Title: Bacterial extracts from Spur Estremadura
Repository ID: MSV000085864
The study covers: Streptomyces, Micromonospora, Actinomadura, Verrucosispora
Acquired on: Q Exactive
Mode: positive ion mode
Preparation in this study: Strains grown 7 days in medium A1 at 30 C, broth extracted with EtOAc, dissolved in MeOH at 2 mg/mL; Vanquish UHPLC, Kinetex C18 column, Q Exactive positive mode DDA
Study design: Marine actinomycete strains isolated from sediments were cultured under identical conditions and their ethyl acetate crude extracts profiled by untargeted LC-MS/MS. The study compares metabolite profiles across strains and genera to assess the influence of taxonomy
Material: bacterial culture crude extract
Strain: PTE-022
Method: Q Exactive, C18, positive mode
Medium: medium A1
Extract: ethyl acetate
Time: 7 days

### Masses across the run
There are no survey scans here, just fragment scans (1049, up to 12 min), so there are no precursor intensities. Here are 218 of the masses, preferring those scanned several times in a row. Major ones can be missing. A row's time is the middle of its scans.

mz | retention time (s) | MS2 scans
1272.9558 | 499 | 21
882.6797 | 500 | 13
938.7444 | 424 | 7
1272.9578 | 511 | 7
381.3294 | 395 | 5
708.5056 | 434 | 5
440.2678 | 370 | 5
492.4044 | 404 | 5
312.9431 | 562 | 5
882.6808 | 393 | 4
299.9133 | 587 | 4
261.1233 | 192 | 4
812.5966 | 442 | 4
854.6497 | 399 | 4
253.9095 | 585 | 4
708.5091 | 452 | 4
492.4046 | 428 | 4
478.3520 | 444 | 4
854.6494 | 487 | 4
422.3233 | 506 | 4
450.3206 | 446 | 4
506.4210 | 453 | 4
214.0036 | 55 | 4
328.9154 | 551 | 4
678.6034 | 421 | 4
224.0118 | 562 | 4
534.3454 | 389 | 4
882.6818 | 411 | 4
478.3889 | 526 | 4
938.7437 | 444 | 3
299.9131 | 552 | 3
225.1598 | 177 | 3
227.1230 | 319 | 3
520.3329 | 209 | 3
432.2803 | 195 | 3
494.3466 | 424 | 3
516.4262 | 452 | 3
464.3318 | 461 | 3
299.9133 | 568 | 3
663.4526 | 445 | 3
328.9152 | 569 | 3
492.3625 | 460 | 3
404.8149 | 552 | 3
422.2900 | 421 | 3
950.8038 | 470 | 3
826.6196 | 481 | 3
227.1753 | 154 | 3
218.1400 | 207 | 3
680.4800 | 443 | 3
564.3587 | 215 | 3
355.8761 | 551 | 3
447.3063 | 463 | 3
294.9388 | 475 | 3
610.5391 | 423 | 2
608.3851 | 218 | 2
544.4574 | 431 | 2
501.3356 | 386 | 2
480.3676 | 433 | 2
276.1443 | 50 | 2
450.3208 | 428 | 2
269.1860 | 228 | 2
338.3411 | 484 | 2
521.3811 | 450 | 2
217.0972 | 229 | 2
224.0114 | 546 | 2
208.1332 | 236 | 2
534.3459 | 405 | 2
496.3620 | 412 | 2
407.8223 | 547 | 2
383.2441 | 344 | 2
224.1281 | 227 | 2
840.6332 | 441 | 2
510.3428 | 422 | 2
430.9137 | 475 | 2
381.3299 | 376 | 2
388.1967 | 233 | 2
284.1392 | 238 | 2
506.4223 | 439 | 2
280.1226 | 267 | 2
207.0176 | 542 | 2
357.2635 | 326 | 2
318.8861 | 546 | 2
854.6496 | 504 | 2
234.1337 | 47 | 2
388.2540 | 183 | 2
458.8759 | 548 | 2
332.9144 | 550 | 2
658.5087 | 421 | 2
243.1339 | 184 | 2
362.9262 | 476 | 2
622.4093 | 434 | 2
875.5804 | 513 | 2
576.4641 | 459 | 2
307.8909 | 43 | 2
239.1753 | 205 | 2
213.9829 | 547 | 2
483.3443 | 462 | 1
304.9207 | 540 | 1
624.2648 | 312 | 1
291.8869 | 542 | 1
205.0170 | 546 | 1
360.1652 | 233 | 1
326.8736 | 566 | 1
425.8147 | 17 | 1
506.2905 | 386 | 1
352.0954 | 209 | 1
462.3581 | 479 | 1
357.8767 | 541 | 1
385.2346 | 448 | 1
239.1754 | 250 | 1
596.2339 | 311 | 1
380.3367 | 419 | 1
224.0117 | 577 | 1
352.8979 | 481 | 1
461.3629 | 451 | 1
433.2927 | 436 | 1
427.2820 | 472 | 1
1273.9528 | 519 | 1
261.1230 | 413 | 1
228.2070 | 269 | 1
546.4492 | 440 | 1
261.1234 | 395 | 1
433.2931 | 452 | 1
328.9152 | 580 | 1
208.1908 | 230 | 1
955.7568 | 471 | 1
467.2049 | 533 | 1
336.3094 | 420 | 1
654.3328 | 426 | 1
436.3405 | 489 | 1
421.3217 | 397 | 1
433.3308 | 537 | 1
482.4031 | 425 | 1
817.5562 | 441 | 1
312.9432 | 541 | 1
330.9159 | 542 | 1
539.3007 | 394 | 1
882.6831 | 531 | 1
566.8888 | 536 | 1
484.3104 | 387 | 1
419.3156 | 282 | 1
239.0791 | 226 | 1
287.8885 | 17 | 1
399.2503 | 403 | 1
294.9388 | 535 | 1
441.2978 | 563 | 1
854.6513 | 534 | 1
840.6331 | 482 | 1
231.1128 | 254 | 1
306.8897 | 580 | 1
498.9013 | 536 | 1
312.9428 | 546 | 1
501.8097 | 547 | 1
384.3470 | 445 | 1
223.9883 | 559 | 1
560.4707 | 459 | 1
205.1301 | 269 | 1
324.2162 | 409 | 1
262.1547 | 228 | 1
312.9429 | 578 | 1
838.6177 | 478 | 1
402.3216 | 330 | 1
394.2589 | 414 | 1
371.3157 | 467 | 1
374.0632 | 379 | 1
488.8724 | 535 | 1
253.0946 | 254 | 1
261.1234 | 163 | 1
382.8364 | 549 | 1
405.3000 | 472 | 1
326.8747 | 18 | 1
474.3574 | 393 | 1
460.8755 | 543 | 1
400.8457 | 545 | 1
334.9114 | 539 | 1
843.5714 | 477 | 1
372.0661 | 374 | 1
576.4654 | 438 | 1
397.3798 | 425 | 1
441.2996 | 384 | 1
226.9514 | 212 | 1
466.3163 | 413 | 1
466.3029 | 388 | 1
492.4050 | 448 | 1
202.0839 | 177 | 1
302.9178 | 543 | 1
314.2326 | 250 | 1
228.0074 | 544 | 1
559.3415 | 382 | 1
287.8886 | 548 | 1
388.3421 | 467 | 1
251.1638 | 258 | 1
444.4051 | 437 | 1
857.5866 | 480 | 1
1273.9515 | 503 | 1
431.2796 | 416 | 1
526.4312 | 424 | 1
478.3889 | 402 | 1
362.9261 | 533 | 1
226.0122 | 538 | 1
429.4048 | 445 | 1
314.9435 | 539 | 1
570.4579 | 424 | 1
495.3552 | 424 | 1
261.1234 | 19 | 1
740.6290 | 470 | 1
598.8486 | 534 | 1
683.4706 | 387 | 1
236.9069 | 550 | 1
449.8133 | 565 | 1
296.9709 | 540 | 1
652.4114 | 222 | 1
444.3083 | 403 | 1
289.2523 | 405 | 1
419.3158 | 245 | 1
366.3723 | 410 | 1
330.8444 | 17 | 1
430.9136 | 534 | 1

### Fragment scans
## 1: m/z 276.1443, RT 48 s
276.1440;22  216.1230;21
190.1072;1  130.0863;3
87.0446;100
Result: Mass differences fit C2H4O2 to 216.1230. Peaks explained: 216.1230 C10H18NO4+, 87.0446 C4H7O2+. [M+H]+ of C12H21NO6, probably 2-[bis(2-acetyloxyethyl)amino]ethyl acetate, CC(=O)OCCN(CCOC(C)=O)CCOC(C)=O. Estimated probability 0.76. Class: Carboxylic acids and derivatives.
Ranked candidates for C12H21NO6 [M+H]+:
0.76 2-[bis(2-acetyloxyethyl)amino]ethyl acetate, CC(=O)OCCN(CCOC(C)=O)CCOC(C)=O
0.24 other

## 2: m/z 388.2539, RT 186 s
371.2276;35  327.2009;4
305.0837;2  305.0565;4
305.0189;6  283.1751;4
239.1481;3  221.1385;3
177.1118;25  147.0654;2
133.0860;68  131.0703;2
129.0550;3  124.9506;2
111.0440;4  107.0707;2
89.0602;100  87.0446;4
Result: Fragments: 133.0860 C6H13O3+, 89.0602 C4H9O2+. C16H34O9, seen as [M+NH4]+; assigned to Octaethylene glycol, OCCOCCOCCOCCOCCOCCOCCOCCO. Estimated probability 0.90. Class: Organooxygen compounds.
Ranked candidates for C16H34O9 [M+NH4]+:
0.90 Octaethylene glycol, OCCOCCOCCOCCOCCOCCOCCOCCO
0.10 other

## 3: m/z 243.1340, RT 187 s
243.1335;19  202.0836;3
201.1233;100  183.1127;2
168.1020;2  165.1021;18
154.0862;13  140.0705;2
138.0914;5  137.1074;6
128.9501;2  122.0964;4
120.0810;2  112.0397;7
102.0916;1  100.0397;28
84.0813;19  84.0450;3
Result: Peaks explained: 201.1233 C9H17N2O3+, 100.0397 C4H6NO2+, 84.0813 C5H10N+. Level 2: UNII-73HDP58ZFK | C11H18N2O4 | [M+H]+ | CC(=O)N(O)CCCCCN1C(=O)CCC1=O Could also be CC(=O)N(O)CCCCCn1c(O)ccc1O. Belongs to Carboxylic acids and derivatives.

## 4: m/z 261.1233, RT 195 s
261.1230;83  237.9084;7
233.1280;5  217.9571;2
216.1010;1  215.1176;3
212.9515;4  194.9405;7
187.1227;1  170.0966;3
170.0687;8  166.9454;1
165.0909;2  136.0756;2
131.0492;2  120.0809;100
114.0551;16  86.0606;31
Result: Assigned product ions: 233.1280 C13H17N2O2+, 215.1176 C13H15N2O+, 187.1227 C12H15N2+, 131.0492 C9H7O+, 120.0809 C8H10N+, 114.0551 C5H8NO2+. [M+H]+ of C14H16N2O3. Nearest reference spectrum cyclo(Phe-4-Hyp), O=C1NC(Cc2ccccc2)C(=O)N2CC(O)CC12; the fit is partial, so an isomer is as likely. Could also be cyclo(-L-Phe-D-6-Hyp) (O=C1C(Cc2ccccc2)NC(=O)C2(O)CCCN12). (Organic acids and derivatives > Carboxylic acids and derivatives)

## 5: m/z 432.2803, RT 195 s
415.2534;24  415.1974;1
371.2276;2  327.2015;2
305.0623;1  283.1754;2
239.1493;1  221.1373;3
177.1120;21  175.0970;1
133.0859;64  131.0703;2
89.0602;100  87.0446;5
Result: Mass differences fit NH3 to 415.2534. [M+NH4]+ of C18H38O10, probably Nonaethylene glycol, OCCOCCOCCOCCOCCOCCOCCOCCOCCO. Estimated probability 0.88. Class: Organooxygen compounds.
Ranked candidates for C18H38O10 [M+NH4]+:
0.88 Nonaethylene glycol, OCCOCCOCCOCCOCCOCCOCCOCCOCCO
0.12 other

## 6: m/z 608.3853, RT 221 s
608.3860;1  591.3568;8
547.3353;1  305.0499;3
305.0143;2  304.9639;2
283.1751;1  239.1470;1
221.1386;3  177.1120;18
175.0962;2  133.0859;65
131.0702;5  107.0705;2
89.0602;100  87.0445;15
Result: Fragment formulas: 221.1386 C10H21O5+, 177.1120 C8H17O4+, 133.0859 C6H13O3+, 89.0602 C4H9O2+, 87.0445 C4H7O2+. C26H54O14, [M+NH4]+: HO-PEG13-OH or an isomer (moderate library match). OCCOCCOCCOCCOCCOCCOCCOCCOCCOCCOCCOCCOCCO

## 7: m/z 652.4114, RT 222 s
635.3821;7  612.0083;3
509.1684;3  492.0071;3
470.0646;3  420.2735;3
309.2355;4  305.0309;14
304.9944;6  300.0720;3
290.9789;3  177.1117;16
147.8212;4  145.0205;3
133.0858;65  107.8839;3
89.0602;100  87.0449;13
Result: C28H58O15, [M+NH4]+: HO-PEG14-OH or an isomer (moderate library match). OCCOCCOCCOCCOCCOCCOCCOCCOCCOCCOCCOCCOCCOCCO

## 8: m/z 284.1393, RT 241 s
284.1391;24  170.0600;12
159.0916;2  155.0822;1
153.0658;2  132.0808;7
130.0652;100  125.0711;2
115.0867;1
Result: Assigned ions: 170.0600 C11H8NO+, 132.0808 C9H10N+, 130.0652 C9H8N+. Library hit: cyclo(L-Trp-L-Pro); C16H17N3O2; [M+H]+; O=C1NC(Cc2c[nH]c3ccccc23)C(=O)N2CCCC12. Compound class: Organic acids and derivatives > Carboxylic acids and derivatives.

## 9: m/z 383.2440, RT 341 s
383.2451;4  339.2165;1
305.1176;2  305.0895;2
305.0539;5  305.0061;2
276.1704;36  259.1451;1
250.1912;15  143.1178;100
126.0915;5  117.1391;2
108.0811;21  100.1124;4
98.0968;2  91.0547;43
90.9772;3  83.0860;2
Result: Peaks explained: 276.1704 C15H22N3O2+, 250.1912 C14H24N3O+, 143.1178 C7H15N2O+, 126.0915 C7H12NO+, 108.0811 C7H10N+, 91.0547 C7H7+. [M+H]+ of C22H30N4O2, probably 1-benzyl-3-[6-(benzylcarbamoylamino)hexyl]urea, O=C(NCCCCCCNC(=O)NCc1ccccc1)NCc1ccccc1. Estimated probability 0.74. Class: Benzene and substituted derivatives.
Ranked candidates for C22H30N4O2 [M+H]+:
0.74 1-benzyl-3-[6-(benzylcarbamoylamino)hexyl]urea, O=C(NCCCCCCNC(=O)NCc1ccccc1)NCc1ccccc1
0.26 other

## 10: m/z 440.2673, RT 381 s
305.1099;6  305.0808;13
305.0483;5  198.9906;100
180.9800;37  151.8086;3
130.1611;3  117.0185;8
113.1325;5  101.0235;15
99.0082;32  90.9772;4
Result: Assigned ions: 198.9906 C4H7O7S+, 180.9800 C4H5O6S+, 99.0082 C4H3O3+. [M+NH4]+ of C20H38O7S; probably Docusate, CCCCC(CC)COC(=O)CC(C(=O)OCC(CC)CCCC)S(=O)(=O)O or a near isomer. Estimated probability 0.89. Class: Fatty Acyls.
Ranked candidates for C20H38O7S [M+NH4]+:
0.32 Docusate, CCCCC(CC)COC(=O)CC(C(=O)OCC(CC)CCCC)S(=O)(=O)O
0.04 1,4-di(octan-3-yloxy)-1,4-dioxobutane-2-sulfonic acid, CCCCCC(CC)OC(=O)CC(C(=O)OC(CC)CCCCC)S(=O)(=O)O
0.03 1,4-dioctoxy-1,4-dioxobutane-2-sulfonic acid, CCCCCCCCOC(=O)CC(C(=O)OCCCCCCCC)S(=O)(=O)O
0.61 other

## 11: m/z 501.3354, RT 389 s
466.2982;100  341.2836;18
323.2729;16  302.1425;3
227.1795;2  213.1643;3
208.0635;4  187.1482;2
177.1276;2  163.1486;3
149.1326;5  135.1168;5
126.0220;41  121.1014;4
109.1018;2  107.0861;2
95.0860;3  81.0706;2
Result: Fragment formulas: 466.2982 C26H44NO4S+, 135.1168 C10H15+, 126.0220 C2H8NO3S+. Taurolithocholic acid, CC(CCC(=O)NCCS(=O)(=O)O)C1CCC2C3CCC4CC(O)CCC4(C)C3CCC12C or a close isomer (C26H45NO5S, [M+NH4]+). Estimated probability 0.93. Class: Steroids and steroid derivatives.
Ranked candidates for C26H45NO5S [M+NH4]+:
0.42 Taurolithocholic acid, CC(CCC(=O)NCCS(=O)(=O)O)C1CCC2C3CCC4CC(O)CCC4(C)C3CCC12C
0.03 CC(CCC(=O)NCCS(=O)(=O)O)C1CCC2C3CCC4CC(O)CCC4(C)C3CC(C)C12
0.55 other

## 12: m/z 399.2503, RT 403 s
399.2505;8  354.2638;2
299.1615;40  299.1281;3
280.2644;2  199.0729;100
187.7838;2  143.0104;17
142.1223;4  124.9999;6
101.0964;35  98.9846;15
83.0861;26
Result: Assigned product ions: 299.1615 C12H28O6P+, 199.0729 C6H16O5P+. Tri(butoxyethyl)phosphate, C18H39O7P, [M+H]+, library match (level 2). SMILES C(C)CCOCCOP(=O)(OCCOCCCC)OCCOCCCC. Class: Organic acids and derivatives / Organic phosphoric acids and derivatives.

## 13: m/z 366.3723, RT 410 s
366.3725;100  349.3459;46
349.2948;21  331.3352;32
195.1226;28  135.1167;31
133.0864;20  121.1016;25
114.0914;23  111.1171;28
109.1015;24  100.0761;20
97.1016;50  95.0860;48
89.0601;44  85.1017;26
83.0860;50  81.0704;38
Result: Mass differences fit NH3 to 349.3459, H2O + NH3 to 331.3352. Assigned product ions: 349.3459 C24H45O+, 331.3352 C24H43+, 97.1016 C7H13+, 95.0860 C7H11+, 83.0860 C6H11+, 81.0704 C6H9+. Tentatively the lipid FA 24:1 amide (C24H47NO, [M+H]+). Estimated probability 0.53.

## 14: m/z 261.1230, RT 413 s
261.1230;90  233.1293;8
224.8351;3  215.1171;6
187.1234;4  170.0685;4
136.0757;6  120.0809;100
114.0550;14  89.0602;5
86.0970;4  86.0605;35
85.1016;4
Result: Assigned ions: 120.0809 C8H10N+, 86.0605 C4H8NO+. [M+H]+ of C14H16N2O3; probably cyclo(-L-Phe-D-6-Hyp), O=C1C(Cc2ccccc2)N=C(O)C2(O)CCCN12 or a near isomer. Estimated probability 0.73. Class: Carboxylic acids and derivatives.

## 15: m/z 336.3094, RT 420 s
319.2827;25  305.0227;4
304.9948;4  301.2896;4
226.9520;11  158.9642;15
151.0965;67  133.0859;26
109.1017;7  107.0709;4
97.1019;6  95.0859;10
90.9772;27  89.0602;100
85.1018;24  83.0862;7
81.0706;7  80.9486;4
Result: Mass differences fit NH3 to 319.2827. Fragments: 319.2827 C18H39O4+, 151.0965 C6H15O4+, 95.0859 C7H11+, 85.1018 C6H13+. [M+NH4]+ of C18H38O4; probably Triethylene Glycol Monododecyl Ether, CCCCCCCCCCCCOCCOCCOCCO or a near isomer. Estimated probability 0.71. Class: Organooxygen compounds.

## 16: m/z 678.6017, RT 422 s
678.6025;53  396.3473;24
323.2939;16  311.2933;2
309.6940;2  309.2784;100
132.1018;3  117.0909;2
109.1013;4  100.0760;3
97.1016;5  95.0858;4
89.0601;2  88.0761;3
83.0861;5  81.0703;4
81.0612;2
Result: Assigned ions: 396.3473 C24H46NO3+, 323.2939 C21H39O2+, 309.2784 C20H37O2+, 97.1016 C7H13+, 83.0861 C6H11+, 81.0703 C6H9+. Tentatively CCCCCCCCC=CCCCCCCCC(=O)OCCN(CCO)CCOC(=O)CCCCCCCC=CCCCCCCCC or a related isomer (C42H79NO5, [M+H]+). Estimated probability 0.58.

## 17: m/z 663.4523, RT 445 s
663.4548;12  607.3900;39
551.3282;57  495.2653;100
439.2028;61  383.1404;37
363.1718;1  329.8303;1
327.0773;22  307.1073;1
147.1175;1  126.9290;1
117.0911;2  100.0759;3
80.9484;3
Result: Assigned product ions: 495.2653 C30H40O4P+, 439.2028 C26H32O4P+. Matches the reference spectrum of Tris(2,4-di-tert-butylphenyl)phosphate. Formula C42H63O4P, ion [M+H]+, structure C(C)(C)(C)c1ccc(OP(=O)(Oc2ccc(C(C)(C)C)cc2C(C)(C)C)Oc2ccc(C(C)(C)C)cc2C(C)(C)C)c(C(C)(C)C)c1. Belongs to Organic acids and derivatives > Organic phosphoric acids and derivatives.

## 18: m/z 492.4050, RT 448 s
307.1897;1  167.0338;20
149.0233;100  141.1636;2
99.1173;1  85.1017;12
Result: Fragment formulas: 167.0338 C8H7O4+, 149.0233 C8H5O3+, 85.1017 C6H13+. Tentatively Diundecyl phthalate, CCCCCCCCCCCOC(=O)c1ccccc1C(=O)OCCCCCCCCCCC or a related isomer (C30H50O4, [M+NH4]+). Estimated probability 0.52. Class: Benzene and substituted derivatives.

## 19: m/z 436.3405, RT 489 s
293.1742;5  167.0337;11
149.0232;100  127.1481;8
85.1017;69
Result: Fragments: 149.0232 C8H5O3+, 85.1017 C6H13+. [M+NH4]+ of C26H42O4; probably Diisononyl phthalate, CC(C)CCCCCCOC(=O)c1ccccc1C(=O)OCCCCCCC(C)C or a near isomer. Estimated probability 0.75. Class: Benzene and substituted derivatives.

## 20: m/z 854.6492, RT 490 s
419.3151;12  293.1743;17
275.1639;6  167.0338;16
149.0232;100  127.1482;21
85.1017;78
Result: Comes out with scan 19, and the two masses fit one molecule, C26H42O4, as [M+NH4]+ there and [2M+NH4]+ here. Tentatively Diisononyl phthalate, CC(C)CCCCCCOC(=O)c1ccccc1C(=O)OCCCCCCC(C)C or a related isomer (C26H42O4, [2M+NH4]+). Estimated probability 0.69. Class: Benzene and substituted derivatives. Another ion of the same compound would help confirm this.

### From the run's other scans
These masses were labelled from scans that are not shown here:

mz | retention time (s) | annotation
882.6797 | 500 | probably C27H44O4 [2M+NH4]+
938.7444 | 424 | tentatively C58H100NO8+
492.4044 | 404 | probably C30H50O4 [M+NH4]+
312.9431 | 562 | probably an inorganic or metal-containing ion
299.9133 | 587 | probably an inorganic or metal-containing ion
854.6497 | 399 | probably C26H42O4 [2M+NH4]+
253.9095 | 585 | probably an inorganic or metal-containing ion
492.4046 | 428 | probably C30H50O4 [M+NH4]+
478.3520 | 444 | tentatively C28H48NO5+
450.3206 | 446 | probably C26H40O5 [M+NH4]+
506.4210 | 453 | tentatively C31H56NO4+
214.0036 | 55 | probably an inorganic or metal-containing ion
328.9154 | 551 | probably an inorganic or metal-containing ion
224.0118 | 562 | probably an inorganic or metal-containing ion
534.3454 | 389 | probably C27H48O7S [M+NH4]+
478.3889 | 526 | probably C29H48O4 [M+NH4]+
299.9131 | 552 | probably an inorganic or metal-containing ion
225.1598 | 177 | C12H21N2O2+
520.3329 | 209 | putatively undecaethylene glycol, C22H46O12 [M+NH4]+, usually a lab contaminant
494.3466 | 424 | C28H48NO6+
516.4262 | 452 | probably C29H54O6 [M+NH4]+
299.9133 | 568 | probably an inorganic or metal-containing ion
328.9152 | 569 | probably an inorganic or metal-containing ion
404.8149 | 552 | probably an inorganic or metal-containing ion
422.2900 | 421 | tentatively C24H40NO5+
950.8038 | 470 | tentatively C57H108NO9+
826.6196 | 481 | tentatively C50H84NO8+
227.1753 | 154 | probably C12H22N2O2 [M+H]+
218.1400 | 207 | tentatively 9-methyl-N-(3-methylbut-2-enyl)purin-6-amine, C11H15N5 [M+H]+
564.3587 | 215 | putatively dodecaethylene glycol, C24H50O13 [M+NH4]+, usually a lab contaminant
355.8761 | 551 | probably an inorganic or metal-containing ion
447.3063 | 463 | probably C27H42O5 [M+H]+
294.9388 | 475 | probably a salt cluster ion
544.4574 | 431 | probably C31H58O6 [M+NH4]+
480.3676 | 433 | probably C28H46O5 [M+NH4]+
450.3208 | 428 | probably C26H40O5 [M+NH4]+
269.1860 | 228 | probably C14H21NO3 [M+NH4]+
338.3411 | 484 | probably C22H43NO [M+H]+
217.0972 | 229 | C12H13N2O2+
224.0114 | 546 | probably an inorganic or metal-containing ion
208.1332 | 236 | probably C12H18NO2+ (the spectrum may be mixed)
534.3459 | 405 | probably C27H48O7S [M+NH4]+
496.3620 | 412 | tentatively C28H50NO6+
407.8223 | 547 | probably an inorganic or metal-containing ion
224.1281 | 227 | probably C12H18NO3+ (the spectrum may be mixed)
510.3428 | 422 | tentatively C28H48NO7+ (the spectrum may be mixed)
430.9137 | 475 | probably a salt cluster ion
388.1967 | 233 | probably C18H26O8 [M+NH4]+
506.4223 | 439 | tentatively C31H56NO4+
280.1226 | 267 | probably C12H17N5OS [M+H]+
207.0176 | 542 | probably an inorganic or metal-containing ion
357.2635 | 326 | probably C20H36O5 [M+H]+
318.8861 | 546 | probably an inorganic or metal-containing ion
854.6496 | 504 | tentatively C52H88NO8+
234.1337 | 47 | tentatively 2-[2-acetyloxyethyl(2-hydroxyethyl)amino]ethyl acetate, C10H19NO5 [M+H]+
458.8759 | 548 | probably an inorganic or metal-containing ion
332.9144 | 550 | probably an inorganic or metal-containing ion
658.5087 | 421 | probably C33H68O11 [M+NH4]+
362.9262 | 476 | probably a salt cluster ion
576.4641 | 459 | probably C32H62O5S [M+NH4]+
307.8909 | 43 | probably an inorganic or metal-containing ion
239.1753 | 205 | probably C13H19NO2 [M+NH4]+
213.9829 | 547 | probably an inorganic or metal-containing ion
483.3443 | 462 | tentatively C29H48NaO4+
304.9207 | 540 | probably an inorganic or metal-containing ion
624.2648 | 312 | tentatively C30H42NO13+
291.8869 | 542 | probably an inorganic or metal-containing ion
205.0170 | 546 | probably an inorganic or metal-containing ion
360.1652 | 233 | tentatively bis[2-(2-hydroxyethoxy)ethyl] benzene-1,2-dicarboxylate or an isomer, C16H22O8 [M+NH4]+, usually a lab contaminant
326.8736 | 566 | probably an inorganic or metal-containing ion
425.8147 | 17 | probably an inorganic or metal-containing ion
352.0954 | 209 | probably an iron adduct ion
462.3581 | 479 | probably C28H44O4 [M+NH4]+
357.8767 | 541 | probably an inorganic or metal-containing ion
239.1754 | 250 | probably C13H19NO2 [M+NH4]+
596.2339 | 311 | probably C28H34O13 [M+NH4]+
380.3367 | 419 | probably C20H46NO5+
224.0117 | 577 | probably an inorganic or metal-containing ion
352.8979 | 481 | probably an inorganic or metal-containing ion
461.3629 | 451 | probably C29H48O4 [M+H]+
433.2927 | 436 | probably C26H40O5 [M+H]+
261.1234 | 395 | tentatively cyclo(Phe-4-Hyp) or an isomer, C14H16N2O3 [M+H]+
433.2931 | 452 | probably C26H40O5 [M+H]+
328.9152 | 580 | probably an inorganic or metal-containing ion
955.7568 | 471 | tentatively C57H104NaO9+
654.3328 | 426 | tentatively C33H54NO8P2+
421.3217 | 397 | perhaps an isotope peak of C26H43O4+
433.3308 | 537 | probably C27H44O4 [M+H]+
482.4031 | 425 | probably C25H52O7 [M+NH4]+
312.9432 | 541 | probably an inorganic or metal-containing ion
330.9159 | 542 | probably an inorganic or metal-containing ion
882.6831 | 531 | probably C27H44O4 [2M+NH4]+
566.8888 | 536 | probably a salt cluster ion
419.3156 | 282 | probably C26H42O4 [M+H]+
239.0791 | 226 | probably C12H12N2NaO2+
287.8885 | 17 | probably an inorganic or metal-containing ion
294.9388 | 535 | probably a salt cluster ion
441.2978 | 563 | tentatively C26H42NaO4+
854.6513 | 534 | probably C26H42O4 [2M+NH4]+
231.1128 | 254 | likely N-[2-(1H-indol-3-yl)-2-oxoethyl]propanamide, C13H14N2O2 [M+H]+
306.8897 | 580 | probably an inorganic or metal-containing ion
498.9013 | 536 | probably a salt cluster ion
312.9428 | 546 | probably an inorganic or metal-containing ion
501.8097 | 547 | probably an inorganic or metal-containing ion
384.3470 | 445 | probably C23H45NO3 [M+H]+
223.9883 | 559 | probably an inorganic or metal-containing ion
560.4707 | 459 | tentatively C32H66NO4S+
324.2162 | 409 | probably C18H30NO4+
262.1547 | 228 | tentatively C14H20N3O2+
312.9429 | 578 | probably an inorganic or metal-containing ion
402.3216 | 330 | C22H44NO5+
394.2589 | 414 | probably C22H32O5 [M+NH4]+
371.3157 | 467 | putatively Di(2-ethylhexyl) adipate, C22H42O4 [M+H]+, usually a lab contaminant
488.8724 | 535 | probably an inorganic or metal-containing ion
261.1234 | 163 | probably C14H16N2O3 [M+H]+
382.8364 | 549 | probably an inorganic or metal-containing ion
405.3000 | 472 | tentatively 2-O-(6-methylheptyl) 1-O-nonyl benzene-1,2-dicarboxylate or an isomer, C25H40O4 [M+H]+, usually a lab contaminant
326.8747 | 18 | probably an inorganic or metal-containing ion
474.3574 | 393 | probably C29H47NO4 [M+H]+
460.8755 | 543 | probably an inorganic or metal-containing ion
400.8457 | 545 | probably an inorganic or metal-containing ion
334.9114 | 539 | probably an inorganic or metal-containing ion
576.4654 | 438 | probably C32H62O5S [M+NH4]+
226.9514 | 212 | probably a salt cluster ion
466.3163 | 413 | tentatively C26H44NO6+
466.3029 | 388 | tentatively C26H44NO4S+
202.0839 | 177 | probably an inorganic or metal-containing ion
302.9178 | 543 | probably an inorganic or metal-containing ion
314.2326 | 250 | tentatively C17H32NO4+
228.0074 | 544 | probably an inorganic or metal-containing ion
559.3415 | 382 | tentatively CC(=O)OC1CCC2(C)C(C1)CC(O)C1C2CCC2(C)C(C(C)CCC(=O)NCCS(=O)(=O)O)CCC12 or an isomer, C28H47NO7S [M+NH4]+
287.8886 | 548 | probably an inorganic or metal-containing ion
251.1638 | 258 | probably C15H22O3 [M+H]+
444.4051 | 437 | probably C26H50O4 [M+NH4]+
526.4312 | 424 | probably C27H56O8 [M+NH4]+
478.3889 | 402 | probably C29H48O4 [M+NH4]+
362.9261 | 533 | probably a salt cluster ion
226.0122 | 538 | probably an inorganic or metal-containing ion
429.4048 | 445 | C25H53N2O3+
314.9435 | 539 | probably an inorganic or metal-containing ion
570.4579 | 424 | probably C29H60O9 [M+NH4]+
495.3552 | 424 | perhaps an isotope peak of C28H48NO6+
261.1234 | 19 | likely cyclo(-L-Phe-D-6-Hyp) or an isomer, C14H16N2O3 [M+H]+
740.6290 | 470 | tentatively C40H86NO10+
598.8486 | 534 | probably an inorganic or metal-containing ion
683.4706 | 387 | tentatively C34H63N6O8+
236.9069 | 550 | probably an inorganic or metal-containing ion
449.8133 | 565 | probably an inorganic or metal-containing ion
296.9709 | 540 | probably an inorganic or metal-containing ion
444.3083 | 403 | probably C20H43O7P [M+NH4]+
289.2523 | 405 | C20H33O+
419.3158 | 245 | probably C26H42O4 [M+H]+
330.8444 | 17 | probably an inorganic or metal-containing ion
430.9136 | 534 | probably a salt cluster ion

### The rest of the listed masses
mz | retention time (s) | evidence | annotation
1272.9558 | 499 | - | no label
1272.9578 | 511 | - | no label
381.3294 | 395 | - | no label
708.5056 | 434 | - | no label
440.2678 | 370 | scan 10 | likely Docusate or an isomer, C20H38O7S [M+NH4]+, usually a lab contaminant
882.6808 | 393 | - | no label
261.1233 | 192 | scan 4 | tentatively cyclo(Phe-4-Hyp) or an isomer, C14H16N2O3 [M+H]+
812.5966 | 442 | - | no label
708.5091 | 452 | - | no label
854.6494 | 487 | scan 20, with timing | probably [2M+NH4]+ of the molecule that gives 436.3405 (likely Diisononyl phthalate or an isomer), usually a lab contaminant
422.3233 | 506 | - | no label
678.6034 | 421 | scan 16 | tentatively CCCCCCCCC=CCCCCCCCC(=O)OCCN(CCO)CCOC(=O)CCCCCCCC=CCCCCCCCC or an isomer, C42H79NO5 [M+H]+
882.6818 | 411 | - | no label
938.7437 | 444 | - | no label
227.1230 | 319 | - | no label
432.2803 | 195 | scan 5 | likely Nonaethylene glycol, C18H38O10 [M+NH4]+, usually a lab contaminant
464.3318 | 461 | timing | probably [M+NH4]+ of the molecule that gives 447.3063 (C27H42O5)
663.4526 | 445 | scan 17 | putatively Tris(2,4-di-tert-butylphenyl)phosphate, C42H63O4P [M+H]+, usually a lab contaminant
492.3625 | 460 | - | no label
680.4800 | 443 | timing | probably [M+NH4]+ of the molecule that gives 663.4526 (putatively Tris(2,4-di-tert-butylphenyl)phosphate), usually a lab contaminant
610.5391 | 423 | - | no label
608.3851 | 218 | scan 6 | tentatively HO-PEG13-OH or an isomer, C26H54O14 [M+NH4]+, usually a lab contaminant
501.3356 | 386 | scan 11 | Taurolithocholic acid or an isomer, C26H45NO5S [M+NH4]+
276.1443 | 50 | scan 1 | likely 2-[bis(2-acetyloxyethyl)amino]ethyl acetate, C12H21NO6 [M+H]+, usually a lab contaminant
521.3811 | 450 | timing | probably [M+Na]+ of the molecule that gives 516.4262 (C29H54O6)
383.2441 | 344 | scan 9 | likely 1-benzyl-3-[6-(benzylcarbamoylamino)hexyl]urea, C22H30N4O2 [M+H]+, usually a lab contaminant
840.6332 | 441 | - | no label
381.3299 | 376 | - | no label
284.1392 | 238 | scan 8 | putatively cyclo(L-Trp-L-Pro), C16H17N3O2 [M+H]+
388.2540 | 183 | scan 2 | Octaethylene glycol, C16H34O9 [M+NH4]+, usually a lab contaminant
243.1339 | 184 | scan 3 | putatively UNII-73HDP58ZFK or an isomer, C11H18N2O4 [M+H]+
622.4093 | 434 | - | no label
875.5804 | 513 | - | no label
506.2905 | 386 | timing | probably [M+Na]+ of the molecule that gives 501.3356 (Taurolithocholic acid or an isomer)
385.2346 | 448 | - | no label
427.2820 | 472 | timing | probably [M+Na]+ of the molecule that gives 405.3000 (C25H40O4), usually a lab contaminant
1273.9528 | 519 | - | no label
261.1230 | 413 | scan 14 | likely cyclo(-L-Phe-D-6-Hyp) or an isomer, C14H16N2O3 [M+H]+
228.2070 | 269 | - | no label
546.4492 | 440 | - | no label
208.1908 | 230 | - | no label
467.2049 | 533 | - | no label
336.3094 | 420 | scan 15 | likely Triethylene Glycol Monododecyl Ether or an isomer, C18H38O4 [M+NH4]+, usually a lab contaminant
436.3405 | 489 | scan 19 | likely Diisononyl phthalate or an isomer, C26H42O4 [M+NH4]+, usually a lab contaminant
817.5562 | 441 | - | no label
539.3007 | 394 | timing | probably [M+Na]+ of the molecule that gives 534.3454 (C27H48O7S)
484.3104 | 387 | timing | probably [M+H]+ of the molecule that gives 501.3356 (Taurolithocholic acid or an isomer)
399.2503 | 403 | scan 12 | putatively Tri(butoxyethyl)phosphate, C18H39O7P [M+H]+, usually a lab contaminant
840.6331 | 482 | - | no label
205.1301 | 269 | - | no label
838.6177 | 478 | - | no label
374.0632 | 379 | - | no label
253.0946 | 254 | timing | probably [M+Na]+ of the molecule that gives 231.1128 (likely N-[2-(1H-indol-3-yl)-2-oxoethyl]propanamide)
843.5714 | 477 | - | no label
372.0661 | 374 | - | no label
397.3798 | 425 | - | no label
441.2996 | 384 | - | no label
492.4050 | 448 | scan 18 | tentatively Diundecyl phthalate or an isomer, C30H50O4 [M+NH4]+, usually a lab contaminant
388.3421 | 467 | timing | probably [M+NH4]+ of the molecule that gives 371.3157 (putatively Di(2-ethylhexyl) adipate), usually a lab contaminant
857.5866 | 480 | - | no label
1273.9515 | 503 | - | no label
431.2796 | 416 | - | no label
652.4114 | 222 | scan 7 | tentatively HO-PEG14-OH or an isomer, C28H58O15 [M+NH4]+, usually a lab contaminant
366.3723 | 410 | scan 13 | tentatively FA 24:1 amide, C24H47NO [M+H]+, usually a lab contaminant

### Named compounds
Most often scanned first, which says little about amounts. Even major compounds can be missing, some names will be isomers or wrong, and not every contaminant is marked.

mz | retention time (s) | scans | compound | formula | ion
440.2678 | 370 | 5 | likely Docusate or an isomer, usually a lab contaminant | C20H38O7S | [M+NH4]+
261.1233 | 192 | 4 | tentatively cyclo(Phe-4-Hyp) or an isomer | C14H16N2O3 | [M+H]+
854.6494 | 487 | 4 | likely Diisononyl phthalate or an isomer, usually a lab contaminant | C26H42O4 | probably [2M+NH4]+
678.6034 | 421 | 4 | tentatively CCCCCCCCC=CCCCCCCCC(=O)OCCN(CCO)CCOC(=O)CCCCCCCC=CCCCCCCCC or an isomer | C42H79NO5 | [M+H]+
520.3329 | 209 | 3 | putatively undecaethylene glycol, usually a lab contaminant | C22H46O12 | [M+NH4]+
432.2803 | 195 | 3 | likely Nonaethylene glycol, usually a lab contaminant | C18H38O10 | [M+NH4]+
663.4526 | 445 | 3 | putatively Tris(2,4-di-tert-butylphenyl)phosphate, usually a lab contaminant | C42H63O4P | [M+H]+
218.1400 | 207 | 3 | tentatively 9-methyl-N-(3-methylbut-2-enyl)purin-6-amine | C11H15N5 | [M+H]+
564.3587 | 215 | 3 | putatively dodecaethylene glycol, usually a lab contaminant | C24H50O13 | [M+NH4]+
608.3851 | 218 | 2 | tentatively HO-PEG13-OH or an isomer, usually a lab contaminant | C26H54O14 | [M+NH4]+
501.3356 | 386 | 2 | Taurolithocholic acid or an isomer | C26H45NO5S | [M+NH4]+
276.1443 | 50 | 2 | likely 2-[bis(2-acetyloxyethyl)amino]ethyl acetate, usually a lab contaminant | C12H21NO6 | [M+H]+
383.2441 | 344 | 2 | likely 1-benzyl-3-[6-(benzylcarbamoylamino)hexyl]urea, usually a lab contaminant | C22H30N4O2 | [M+H]+
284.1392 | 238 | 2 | putatively cyclo(L-Trp-L-Pro) | C16H17N3O2 | [M+H]+
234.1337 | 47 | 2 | tentatively 2-[2-acetyloxyethyl(2-hydroxyethyl)amino]ethyl acetate | C10H19NO5 | [M+H]+
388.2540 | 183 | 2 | Octaethylene glycol, usually a lab contaminant | C16H34O9 | [M+NH4]+
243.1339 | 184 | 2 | putatively UNII-73HDP58ZFK or an isomer | C11H18N2O4 | [M+H]+
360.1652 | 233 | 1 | tentatively bis[2-(2-hydroxyethoxy)ethyl] benzene-1,2-dicarboxylate or an isomer, usually a lab contaminant | C16H22O8 | [M+NH4]+
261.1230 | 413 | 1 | likely cyclo(-L-Phe-D-6-Hyp) or an isomer | C14H16N2O3 | [M+H]+
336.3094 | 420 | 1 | likely Triethylene Glycol Monododecyl Ether or an isomer, usually a lab contaminant | C18H38O4 | [M+NH4]+
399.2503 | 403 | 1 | putatively Tri(butoxyethyl)phosphate, usually a lab contaminant | C18H39O7P | [M+H]+
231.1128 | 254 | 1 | likely N-[2-(1H-indol-3-yl)-2-oxoethyl]propanamide | C13H14N2O2 | [M+H]+
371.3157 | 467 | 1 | putatively Di(2-ethylhexyl) adipate, usually a lab contaminant | C22H42O4 | [M+H]+
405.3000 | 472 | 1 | tentatively 2-O-(6-methylheptyl) 1-O-nonyl benzene-1,2-dicarboxylate or an isomer, usually a lab contaminant | C25H40O4 | [M+H]+
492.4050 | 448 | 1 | tentatively Diundecyl phthalate or an isomer, usually a lab contaminant | C30H50O4 | [M+NH4]+
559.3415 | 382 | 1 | tentatively CC(=O)OC1CCC2(C)C(C1)CC(O)C1C2CCC2(C)C(C(C)CCC(=O)NCCS(=O)(=O)O)CCC12 or an isomer | C28H47NO7S | [M+NH4]+
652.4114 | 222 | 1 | tentatively HO-PEG14-OH or an isomer, usually a lab contaminant | C28H58O15 | [M+NH4]+
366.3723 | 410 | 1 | tentatively FA 24:1 amide, usually a lab contaminant | C24H47NO | [M+H]+